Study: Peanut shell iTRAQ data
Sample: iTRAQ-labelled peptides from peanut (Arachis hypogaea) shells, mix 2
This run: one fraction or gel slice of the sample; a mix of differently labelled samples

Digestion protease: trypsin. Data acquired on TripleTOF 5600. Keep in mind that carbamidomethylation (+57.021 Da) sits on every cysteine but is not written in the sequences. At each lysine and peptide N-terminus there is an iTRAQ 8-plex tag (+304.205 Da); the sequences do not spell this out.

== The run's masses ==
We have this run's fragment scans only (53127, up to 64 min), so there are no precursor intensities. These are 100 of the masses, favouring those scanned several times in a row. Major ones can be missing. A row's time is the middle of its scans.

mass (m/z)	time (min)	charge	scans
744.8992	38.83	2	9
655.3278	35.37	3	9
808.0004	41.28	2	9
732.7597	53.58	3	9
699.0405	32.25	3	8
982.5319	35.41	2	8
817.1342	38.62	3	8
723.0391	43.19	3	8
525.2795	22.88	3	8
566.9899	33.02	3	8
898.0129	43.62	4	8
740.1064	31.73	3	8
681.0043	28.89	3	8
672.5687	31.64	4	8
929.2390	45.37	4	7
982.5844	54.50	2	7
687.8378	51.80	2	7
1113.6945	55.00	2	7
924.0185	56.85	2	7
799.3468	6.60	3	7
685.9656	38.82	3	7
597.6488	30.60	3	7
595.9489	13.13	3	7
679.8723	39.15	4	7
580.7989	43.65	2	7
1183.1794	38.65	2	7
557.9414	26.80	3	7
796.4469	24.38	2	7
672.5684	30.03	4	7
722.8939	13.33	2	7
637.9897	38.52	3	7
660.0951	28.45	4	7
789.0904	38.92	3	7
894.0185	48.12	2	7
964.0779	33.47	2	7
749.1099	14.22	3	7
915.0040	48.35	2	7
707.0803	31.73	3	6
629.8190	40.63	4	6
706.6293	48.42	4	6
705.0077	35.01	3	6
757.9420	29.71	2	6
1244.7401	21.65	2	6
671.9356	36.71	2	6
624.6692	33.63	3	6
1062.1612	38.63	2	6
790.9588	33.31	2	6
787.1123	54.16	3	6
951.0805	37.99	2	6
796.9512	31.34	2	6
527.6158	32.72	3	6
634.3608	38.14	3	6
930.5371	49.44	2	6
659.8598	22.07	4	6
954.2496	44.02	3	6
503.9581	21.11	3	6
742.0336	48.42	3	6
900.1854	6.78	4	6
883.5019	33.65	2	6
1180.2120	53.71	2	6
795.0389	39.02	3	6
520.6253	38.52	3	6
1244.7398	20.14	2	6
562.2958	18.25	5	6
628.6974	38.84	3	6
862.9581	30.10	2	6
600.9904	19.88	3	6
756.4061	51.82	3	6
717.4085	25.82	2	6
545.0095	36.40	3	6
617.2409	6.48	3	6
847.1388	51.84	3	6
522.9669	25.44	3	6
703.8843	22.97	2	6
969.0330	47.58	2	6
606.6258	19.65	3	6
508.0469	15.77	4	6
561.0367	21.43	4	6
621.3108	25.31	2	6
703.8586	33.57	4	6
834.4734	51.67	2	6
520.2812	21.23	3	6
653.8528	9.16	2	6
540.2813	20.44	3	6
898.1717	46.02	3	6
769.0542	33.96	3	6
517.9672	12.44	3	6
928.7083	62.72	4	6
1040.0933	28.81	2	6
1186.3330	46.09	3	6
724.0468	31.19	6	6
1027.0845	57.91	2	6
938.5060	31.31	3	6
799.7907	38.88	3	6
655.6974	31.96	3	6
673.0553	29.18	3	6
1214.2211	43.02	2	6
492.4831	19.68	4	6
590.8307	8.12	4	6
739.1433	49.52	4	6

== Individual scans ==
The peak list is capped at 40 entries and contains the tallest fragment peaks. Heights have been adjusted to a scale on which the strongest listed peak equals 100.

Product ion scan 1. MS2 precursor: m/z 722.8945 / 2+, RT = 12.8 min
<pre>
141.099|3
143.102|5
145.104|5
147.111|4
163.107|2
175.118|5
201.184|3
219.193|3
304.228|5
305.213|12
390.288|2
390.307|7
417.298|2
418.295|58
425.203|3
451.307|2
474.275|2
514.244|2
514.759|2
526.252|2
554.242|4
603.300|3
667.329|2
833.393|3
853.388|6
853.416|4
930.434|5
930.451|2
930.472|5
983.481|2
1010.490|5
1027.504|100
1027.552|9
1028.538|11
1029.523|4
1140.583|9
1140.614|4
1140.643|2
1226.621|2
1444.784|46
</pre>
Assignments: 1027.50 = y9, 418.30 = b1, 1444.78 = parent, 305.21 = intact tag, 175.12 = y1, 554.24 = int. PPTEE, 833.39 = y7, 425.20 = int. PPTE, 667.33 = int. PPTEEI, 930.45 = y8
Best candidate: IPPTEEIADR (99%)

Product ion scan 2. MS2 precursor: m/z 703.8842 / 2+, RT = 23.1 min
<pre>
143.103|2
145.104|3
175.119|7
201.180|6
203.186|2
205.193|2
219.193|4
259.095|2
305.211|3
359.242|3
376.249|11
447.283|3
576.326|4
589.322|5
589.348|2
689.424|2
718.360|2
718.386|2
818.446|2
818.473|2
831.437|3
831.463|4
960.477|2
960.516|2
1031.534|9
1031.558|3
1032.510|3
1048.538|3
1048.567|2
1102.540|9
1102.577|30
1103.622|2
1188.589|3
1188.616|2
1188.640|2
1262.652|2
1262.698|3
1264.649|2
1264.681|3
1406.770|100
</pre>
Assignments: 1406.77 = parent, 376.25 = b1, 1031.53 = y9, 175.12 = y1, 589.32 = y5, 576.33 = b3, 831.46 = y7, 359.24 = y3, 305.21 = intact tag, 447.28 = b2, 1048.54 = b7, 960.52 = y8, 818.45 = b5, 718.39 = y6, 689.42 = b4
Best candidate: AAELETELAR (99%)

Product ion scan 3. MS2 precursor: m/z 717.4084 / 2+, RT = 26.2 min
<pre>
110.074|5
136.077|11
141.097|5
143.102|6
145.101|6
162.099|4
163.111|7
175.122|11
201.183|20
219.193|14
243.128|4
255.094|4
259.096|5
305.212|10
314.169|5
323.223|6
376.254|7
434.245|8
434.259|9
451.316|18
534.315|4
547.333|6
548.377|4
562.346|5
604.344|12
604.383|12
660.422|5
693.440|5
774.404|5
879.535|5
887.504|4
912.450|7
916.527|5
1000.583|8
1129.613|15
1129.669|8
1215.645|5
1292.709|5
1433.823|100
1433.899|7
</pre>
Assignments: 1433.82 = parent, 175.12 = y1, 305.21 = intact tag, 434.26 = b1, 1000.58 = y8, 547.33 = b2, 774.40 = y6, 660.42 = b3, 916.53 = b5, 887.50 = y7
Best candidate: ELLQQITER (90%)

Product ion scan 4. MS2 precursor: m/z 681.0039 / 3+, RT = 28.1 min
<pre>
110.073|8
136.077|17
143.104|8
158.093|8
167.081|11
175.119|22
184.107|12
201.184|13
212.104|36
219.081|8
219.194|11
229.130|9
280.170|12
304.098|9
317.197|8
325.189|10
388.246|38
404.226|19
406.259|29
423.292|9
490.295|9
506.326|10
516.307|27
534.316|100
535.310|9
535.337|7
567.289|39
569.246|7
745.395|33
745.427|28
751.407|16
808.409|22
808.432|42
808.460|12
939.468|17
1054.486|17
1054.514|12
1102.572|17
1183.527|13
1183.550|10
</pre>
Assignments: 534.32 = b2, 808.43 = y8, 567.29 = y5, 212.10 = int. PN, 406.26 = b1, 745.43 = b4, 516.31 = b2-H2O, 175.12 = y1, 404.23 = y4, 939.47 = y9, 136.08 = Imm-Y, 1102.57 = b7, 1054.49 = y10, 751.41 = y7, 184.11 = int. PN-CO, 325.19 = int. PNI, 506.33 = a2, 1183.55 = y11, 304.10 = int. DMG, 229.13 = y2-NH3, 317.20 = y3, 158.09 = y1-NH3
Best candidate: TQPNIEDMGALYSAAR (99%)

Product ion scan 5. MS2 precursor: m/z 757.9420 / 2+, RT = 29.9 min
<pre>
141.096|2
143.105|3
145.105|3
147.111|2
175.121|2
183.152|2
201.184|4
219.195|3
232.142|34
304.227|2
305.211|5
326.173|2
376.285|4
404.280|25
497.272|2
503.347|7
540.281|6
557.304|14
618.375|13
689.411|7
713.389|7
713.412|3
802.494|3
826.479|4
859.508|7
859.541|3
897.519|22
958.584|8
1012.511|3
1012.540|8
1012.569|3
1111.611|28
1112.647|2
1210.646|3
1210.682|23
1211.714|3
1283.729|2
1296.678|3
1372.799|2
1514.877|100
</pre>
Assignments: 1514.88 = parent, 232.14 = y2, 1111.61 = y11, 404.28 = b1, 897.52 = y9, 557.30 = y5, 618.38 = b3, 958.58 = b7, 1012.54 = y10, 713.39 = y7, 503.35 = b2, 689.41 = b4, 859.51 = b6, 540.28 = y5-NH3, 305.21 = intact tag, 376.29 = a1, 826.48 = y8, 802.49 = b5, 175.12 = y1, 326.17 = int. PID, 1283.73 = b10
Best candidate: VVDALGVPIDGR (99%)

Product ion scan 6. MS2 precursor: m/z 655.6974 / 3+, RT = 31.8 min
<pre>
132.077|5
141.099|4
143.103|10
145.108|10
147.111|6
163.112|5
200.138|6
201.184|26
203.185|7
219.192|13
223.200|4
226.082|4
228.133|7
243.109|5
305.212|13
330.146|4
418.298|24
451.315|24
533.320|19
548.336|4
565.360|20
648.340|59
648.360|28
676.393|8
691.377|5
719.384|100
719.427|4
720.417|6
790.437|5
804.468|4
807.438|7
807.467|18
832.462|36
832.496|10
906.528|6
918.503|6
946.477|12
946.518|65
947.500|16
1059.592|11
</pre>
Assignments: 719.38 = b4, 946.52 = b6, 832.46 = b5, 648.36 = b3, 418.30 = b1, 451.32 = y1, 565.36 = y2, 533.32 = b2, 807.47 = y4, 305.21 = intact tag, 1059.59 = b7, 676.39 = y3-NH3, 228.13 = int. IN, 200.14 = int. IN-CO, 906.53 = y5, 790.44 = y4-NH3, 243.11 = int. NQ, 548.34 = y2-NH3
Best candidate: LDDAINIVNQNK (99%)

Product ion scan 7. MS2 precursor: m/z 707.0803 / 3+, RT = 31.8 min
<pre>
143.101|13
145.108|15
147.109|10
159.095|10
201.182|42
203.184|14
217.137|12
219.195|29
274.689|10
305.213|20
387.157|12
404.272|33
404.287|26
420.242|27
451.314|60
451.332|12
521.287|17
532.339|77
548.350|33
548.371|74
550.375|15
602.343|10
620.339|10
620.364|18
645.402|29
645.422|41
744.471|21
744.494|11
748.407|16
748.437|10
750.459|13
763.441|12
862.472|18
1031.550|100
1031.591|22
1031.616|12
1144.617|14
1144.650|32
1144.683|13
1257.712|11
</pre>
Assignments: 1031.55 = b7, 532.34 = b2, 548.37 = y2, 451.31 = y1, 645.42 = b3, 1144.65 = b8, 404.29 = b1, 305.21 = intact tag, 1257.71 = b9, 744.49 = b4, 274.69 = y2^2
Best candidate: VQIVGDDLLVTNPK (99%)

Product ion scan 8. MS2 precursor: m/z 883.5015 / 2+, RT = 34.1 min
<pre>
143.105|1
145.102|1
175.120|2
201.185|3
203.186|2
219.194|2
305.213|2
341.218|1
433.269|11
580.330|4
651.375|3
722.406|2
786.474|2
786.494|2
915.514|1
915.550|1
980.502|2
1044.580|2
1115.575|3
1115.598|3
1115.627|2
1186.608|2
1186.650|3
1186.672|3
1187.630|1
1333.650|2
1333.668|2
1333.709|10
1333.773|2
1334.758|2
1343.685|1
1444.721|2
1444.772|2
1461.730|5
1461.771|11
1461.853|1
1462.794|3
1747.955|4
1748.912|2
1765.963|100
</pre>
Assignments: 1765.96 = parent, 1461.77 = b11-NH3, 433.27 = b1, 1333.71 = y12, 580.33 = b2, 1115.60 = y10, 651.38 = b3, 1186.65 = y11, 175.12 = y1, 1044.58 = y9, 786.47 = y7, 980.50 = b6, 305.21 = intact tag, 722.41 = b4, 341.22 = int. QVL, 915.51 = y8
Best candidate: QFAAEEISAQVLR (99%)

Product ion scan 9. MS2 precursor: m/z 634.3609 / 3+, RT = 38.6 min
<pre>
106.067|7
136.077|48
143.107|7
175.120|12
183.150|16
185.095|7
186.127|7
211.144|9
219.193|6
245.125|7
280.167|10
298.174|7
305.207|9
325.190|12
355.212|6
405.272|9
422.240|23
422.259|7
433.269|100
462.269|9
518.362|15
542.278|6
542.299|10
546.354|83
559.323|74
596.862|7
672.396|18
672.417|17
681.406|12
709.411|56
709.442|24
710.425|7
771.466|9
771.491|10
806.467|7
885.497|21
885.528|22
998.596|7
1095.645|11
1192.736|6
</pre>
Assignments: 433.27 = b1, 546.35 = b2, 559.32 = y5, 709.41 = b3, 136.08 = Imm-Y, 422.24 = int. PPIN, 885.53 = y8, 672.40 = y6, 183.15 = int. PI-CO, 518.36 = a2, 175.12 = y1, 1095.65 = y10, 542.30 = y5-NH3, 280.17 = y5^2, 771.47 = y7, 211.14 = int. PI, 405.27 = a1, 462.27 = y4, 245.13 = y2-NH3, 596.86 = y11^2, 806.47 = b4, 298.17 = int. LPS, 998.60 = y9
Best candidate: QIYPPINVLPSLSR (99%)

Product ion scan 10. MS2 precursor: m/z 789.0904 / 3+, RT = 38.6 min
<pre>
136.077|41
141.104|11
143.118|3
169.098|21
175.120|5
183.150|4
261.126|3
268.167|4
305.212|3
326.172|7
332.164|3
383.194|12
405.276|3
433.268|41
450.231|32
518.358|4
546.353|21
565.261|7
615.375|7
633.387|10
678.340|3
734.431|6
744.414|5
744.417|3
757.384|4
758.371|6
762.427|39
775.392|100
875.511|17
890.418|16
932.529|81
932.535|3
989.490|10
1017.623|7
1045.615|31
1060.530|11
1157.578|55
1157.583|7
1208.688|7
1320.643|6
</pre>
Assignments: 775.39 = y7, 1157.58 = y11, 433.27 = b1, 136.08 = Imm-Y, 762.43 = b4, 450.23 = y4, 1045.62 = b7, 546.35 = b2, 169.10 = int. PA, 875.51 = b5, 890.42 = y8, 383.19 = int. PAVD, 141.10 = int. PA-CO, 1060.53 = y10, 633.39 = b3, 989.49 = y9, 1208.69 = b8, 326.17 = int. DPL, 1017.62 = a7, 615.38 = b3-H2O, 565.26 = y5, 734.43 = a4, 1320.64 = y12, 758.37 = y7-NH3, 175.12 = y1, 757.38 = y7-H2O, 518.36 = a2, 268.17 = int. PAV, 678.34 = y6, 932.54 = b6, 405.28 = a1, 305.21 = intact tag, 744.42 = b4-H2O, 261.13 = int. YP
Best candidate: QISELGIYPAVDPLDSTSR (99%)

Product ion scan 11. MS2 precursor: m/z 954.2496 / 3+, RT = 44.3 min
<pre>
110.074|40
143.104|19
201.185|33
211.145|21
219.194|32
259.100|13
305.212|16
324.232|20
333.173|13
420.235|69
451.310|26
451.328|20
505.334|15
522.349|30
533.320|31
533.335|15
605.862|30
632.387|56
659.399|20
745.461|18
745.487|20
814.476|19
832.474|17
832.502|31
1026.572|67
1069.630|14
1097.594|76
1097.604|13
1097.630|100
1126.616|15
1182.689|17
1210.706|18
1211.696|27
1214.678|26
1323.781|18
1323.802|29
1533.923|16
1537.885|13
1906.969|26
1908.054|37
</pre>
Assignments: 1097.63 = b8, 420.24 = b1, 1026.57 = b7, 632.39 = b3, 110.07 = Imm-H, 533.32 = b2, 832.50 = b5, 605.86 = b9^2, 522.35 = y2, 1323.80 = b10, 451.31 = y1, 1214.68 = y8, 659.40 = y3, 745.49 = b4, 814.48 = b5-H2O, 1210.71 = b9, 305.21 = intact tag, 1533.92 = b12, 1126.62 = y7-NH3, 505.33 = a2, 1069.63 = a8, 1537.89 = y11
Best candidate: DLVLSHGALIPLLAQLNEHAK (70%); DLVLSHGALLPLLAQLNEHAK (30%)
Leucine and isoleucine cannot be told apart here.

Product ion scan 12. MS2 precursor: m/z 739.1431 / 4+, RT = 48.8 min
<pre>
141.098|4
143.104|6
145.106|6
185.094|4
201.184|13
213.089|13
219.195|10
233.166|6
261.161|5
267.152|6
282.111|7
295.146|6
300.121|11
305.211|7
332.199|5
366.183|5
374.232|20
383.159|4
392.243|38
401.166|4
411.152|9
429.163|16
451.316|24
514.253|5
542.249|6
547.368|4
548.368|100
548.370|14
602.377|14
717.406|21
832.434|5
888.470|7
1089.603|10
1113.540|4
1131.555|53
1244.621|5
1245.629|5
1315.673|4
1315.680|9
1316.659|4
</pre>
Assignments: 1131.56 = b9, 392.24 = b1, 451.32 = y1, 717.41 = b4, 429.16 = int. PDSE, 602.38 = b3, 548.37 = y2, 1089.60 = y7, 1315.68 = b11, 888.47 = b6, 305.21 = intact tag, 366.18 = int. AFF, 1113.54 = b9-H2O
Best candidate: SPIDNGADGIAFFIAAPDSEIPK (90%)

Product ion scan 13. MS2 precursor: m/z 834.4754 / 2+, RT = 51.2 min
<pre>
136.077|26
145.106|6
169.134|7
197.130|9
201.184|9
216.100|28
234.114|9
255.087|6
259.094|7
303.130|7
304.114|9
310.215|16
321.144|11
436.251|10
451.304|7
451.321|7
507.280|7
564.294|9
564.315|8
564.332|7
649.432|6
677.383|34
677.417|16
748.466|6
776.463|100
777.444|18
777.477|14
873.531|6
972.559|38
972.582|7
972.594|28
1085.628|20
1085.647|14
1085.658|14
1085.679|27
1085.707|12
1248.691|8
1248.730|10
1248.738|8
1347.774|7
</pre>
Assignments: 776.46 = b5, 677.38 = b4, 216.10 = y2-H2O, 1085.68 = b8, 136.08 = Imm-Y, 310.22 = int. LVP, 321.14 = y3, 1248.73 = b9, 436.25 = b1, 304.11 = y3-NH3, 564.32 = b3, 303.13 = y3-H2O, 972.58 = b7, 1347.77 = b10, 748.47 = a5, 873.53 = b6
Best candidate: MAGLVPVLYVSQS (99%)

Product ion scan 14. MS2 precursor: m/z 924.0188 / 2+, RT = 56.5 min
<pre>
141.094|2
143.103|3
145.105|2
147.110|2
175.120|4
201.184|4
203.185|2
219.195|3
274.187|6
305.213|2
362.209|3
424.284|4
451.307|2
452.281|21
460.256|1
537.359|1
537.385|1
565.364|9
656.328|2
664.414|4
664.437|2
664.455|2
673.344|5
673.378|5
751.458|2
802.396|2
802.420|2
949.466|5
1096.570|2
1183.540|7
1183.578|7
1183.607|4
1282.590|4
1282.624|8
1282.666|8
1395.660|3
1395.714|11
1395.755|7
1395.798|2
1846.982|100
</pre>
Assignments: 452.28 = b1, 1395.71 = y13, 565.36 = b2, 1282.62 = y12, 1183.58 = y11, 274.19 = y2, 949.47 = y9, 175.12 = y1, 424.28 = a1, 664.44 = b3, 305.21 = intact tag, 751.46 = b4, 802.40 = y8, 656.33 = y7-NH3, 460.26 = y4, 537.36 = a2
Best candidate: FIVSFFEGGVGEVR (99%)

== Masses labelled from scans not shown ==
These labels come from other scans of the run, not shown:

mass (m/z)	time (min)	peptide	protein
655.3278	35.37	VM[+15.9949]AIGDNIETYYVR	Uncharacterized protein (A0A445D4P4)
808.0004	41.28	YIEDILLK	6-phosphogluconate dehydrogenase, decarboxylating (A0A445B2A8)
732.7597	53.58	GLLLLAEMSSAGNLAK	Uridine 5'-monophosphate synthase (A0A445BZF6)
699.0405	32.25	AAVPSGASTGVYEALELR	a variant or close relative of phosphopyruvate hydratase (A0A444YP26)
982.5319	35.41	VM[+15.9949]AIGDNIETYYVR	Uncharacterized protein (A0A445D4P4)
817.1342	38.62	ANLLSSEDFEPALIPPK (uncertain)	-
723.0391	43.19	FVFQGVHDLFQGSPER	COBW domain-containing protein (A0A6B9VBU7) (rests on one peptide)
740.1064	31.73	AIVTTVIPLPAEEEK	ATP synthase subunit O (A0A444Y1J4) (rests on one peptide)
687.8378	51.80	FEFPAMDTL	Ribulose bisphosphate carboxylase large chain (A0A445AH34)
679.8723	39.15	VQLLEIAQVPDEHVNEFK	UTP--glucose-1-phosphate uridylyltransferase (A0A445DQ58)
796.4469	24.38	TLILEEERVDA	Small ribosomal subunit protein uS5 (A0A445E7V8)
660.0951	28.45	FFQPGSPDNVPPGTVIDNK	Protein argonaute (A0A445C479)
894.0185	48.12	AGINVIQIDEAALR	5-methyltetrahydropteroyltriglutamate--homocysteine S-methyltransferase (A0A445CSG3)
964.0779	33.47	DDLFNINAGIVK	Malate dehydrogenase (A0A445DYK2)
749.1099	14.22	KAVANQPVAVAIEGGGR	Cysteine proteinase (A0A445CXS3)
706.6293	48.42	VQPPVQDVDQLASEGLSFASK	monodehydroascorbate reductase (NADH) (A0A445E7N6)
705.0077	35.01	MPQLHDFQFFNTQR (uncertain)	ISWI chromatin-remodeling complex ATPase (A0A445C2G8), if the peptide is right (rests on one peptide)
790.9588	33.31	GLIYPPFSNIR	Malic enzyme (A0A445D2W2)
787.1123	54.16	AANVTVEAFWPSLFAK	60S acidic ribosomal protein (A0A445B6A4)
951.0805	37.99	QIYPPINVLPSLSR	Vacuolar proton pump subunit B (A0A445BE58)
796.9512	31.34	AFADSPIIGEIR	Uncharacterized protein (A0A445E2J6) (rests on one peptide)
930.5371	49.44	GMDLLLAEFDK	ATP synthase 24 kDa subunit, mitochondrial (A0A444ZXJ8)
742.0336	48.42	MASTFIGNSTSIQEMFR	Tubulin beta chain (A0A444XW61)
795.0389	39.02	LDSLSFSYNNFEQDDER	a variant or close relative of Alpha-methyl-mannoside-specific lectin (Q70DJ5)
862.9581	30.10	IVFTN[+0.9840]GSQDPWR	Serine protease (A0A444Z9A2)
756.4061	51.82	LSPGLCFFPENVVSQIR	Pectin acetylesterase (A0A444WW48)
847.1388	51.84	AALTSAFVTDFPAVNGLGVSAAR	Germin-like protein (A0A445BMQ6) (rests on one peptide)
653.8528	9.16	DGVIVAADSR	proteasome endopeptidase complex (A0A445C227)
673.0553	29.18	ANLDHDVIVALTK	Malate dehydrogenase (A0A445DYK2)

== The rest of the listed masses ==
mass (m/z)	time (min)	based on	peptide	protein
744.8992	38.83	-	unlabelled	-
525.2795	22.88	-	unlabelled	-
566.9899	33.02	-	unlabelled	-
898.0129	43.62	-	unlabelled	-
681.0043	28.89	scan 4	TQPNIEDMGALYSAAR	Tyrosinase copper-binding domain-containing protein (A0A445DP80)
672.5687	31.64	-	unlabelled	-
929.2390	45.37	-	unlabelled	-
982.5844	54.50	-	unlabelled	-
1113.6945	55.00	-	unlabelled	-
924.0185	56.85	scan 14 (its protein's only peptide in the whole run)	FIVSFFEGGVGEVR	SMP-30/Gluconolactonase/LRE-like region domain-containing protein (A0A444XHY4) (rests on one peptide)
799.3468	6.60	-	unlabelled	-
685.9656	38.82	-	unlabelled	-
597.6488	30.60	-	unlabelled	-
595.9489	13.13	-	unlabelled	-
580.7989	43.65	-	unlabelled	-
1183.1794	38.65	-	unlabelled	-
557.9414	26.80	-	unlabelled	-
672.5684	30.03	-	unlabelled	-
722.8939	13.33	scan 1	IPPTEEIADR	5-methyltetrahydropteroyltriglutamate--homocysteine S-methyltransferase (A0A445CSG3)
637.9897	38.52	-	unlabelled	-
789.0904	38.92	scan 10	QISELGIYPAVDPLDSTSR	ATP synthase subunit beta (A0A444XW75)
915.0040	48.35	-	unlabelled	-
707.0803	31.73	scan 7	VQIVGDDLLVTNPK	phosphopyruvate hydratase (A0A444YP26)
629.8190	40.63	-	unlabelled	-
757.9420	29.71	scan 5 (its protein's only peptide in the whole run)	VVDALGVPIDGR	atp1 (rests on one peptide)
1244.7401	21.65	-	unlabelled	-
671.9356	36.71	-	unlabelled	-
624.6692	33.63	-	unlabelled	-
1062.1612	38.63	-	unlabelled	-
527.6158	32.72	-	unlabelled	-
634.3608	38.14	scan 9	QIYPPINVLPSLSR	Vacuolar proton pump subunit B (A0A445BE58)
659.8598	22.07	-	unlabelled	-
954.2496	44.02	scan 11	DLVLSHGALIPLLAQLNEHAK (I or L uncertain)	IBB domain-containing protein (A0A445BKU3)
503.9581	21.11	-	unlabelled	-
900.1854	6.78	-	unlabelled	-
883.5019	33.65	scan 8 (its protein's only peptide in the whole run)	QFAAEEISAQVLR	Uncharacterized protein (A0A444ZC42) (rests on one peptide)
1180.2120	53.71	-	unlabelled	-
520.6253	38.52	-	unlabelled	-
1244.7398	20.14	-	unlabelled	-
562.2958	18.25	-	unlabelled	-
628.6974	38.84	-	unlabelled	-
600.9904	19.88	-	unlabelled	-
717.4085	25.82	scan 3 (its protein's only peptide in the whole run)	ELLQQITER	starch synthase (A0A444X849) (rests on one peptide)
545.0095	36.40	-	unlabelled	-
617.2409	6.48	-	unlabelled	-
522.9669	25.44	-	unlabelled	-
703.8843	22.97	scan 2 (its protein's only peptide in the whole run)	AAELETELAR	Uncharacterized protein (A0A445B7G9) (rests on one peptide)
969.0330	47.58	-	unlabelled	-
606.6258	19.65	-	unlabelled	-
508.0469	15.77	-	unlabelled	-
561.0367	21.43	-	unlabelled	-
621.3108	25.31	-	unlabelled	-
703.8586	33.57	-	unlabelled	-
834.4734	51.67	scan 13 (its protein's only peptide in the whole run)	MAGLVPVLYVSQS	SH3 domain-containing protein (A0A444ZZW2) (rests on one peptide)
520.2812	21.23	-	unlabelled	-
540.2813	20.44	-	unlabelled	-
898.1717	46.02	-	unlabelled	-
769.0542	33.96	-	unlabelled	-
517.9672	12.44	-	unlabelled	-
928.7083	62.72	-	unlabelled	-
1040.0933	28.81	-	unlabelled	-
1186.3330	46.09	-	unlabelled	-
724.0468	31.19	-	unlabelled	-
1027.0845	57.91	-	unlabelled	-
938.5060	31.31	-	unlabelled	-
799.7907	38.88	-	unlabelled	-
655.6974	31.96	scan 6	LDDAINIVNQNK	methylmalonate-semialdehyde dehydrogenase (CoA acylating) (A0A444ZX37)
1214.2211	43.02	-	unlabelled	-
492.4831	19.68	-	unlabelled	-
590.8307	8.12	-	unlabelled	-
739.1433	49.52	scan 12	SPIDNGADGIAFFIAAPDSEIPK	Alpha-methyl-mannoside-specific lectin (Q70DJ5)

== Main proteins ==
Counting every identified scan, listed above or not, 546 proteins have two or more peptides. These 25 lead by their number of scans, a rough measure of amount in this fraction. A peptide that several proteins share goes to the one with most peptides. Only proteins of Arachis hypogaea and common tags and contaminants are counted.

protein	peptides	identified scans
Alpha-methyl-mannoside-specific lectin (Q70DJ5)	14	184
phosphopyruvate hydratase (Ahy_B06g082926, A0A444YP26)	13	146
Lectin (Ahy_B09g098987, A0A444XSL0)	11	119
Uncharacterized protein (Ahy_B03g067931, A0A445A8H5)	3	100
Glyceraldehyde-3-phosphate dehydrogenase (Ahy_A03g014022, A0A445DWQ9)	9	71
5-methyltetrahydropteroyltriglutamate--homocysteine S-methyltransferase (Ahy_A06g029153, A0A445CSG3)	8	71
Protein disulfide-isomerase (Ahy_A07g033739, A0A445C9Y8)	5	62
Ara h 8 allergen isoform (Ahy_Scaffold6g108211, B0YIU5)	6	50
Uncharacterized protein (Ahy_B05g074262, A0A444YYD4)	2	50
Malate dehydrogenase (Ahy_A03g014799, A0A445DYK2)	10	49
Glutamine synthetase (Ahy_A05g022752, A0A445D1F4)	4	48
Tubulin beta chain (Ahy_B09g100240, A0A444XW61)	13	43
Uncharacterized protein (Ahy_A05g023646, A0A445D4P4)	4	43
monodehydroascorbate reductase (NADH) (Ahy_A02g005596, A0A445E7N6)	6	38
aconitate hydratase (Ahy_A08g039624, A0A445BWT0)	4	38
Mitochondrial outer membrane protein porin (Ahy_A10g047731, A0A445B3G3)	4	37
Legume lectin domain-containing protein (Ahy_A09g041438, A0A445BCR7)	8	36
Tyrosinase copper-binding domain-containing protein (Ahy_A03g010959, A0A445DP80)	5	34
Legume lectin domain-containing protein (Ahy_A07g036504, A0A445CGB9)	4	34
UTP--glucose-1-phosphate uridylyltransferase (Ahy_A03g011249, A0A445DQ58)	3	34
Lipoxygenase (DS421_19g647410, A0A6B9V5K7)	13	33
Serine hydroxymethyltransferase (A0A0A6ZDR9)	5	33
ATP synthase subunit beta (Ahy_B09g099922, A0A444XW75)	7	30
Heat shock cognate 70 kDa protein (Ahy_B03g068396, A0A445A9Y6)	13	29
Heat shock cognate 70 kDa protein (Ahy_A04g017187, A0A445DA98)	3	29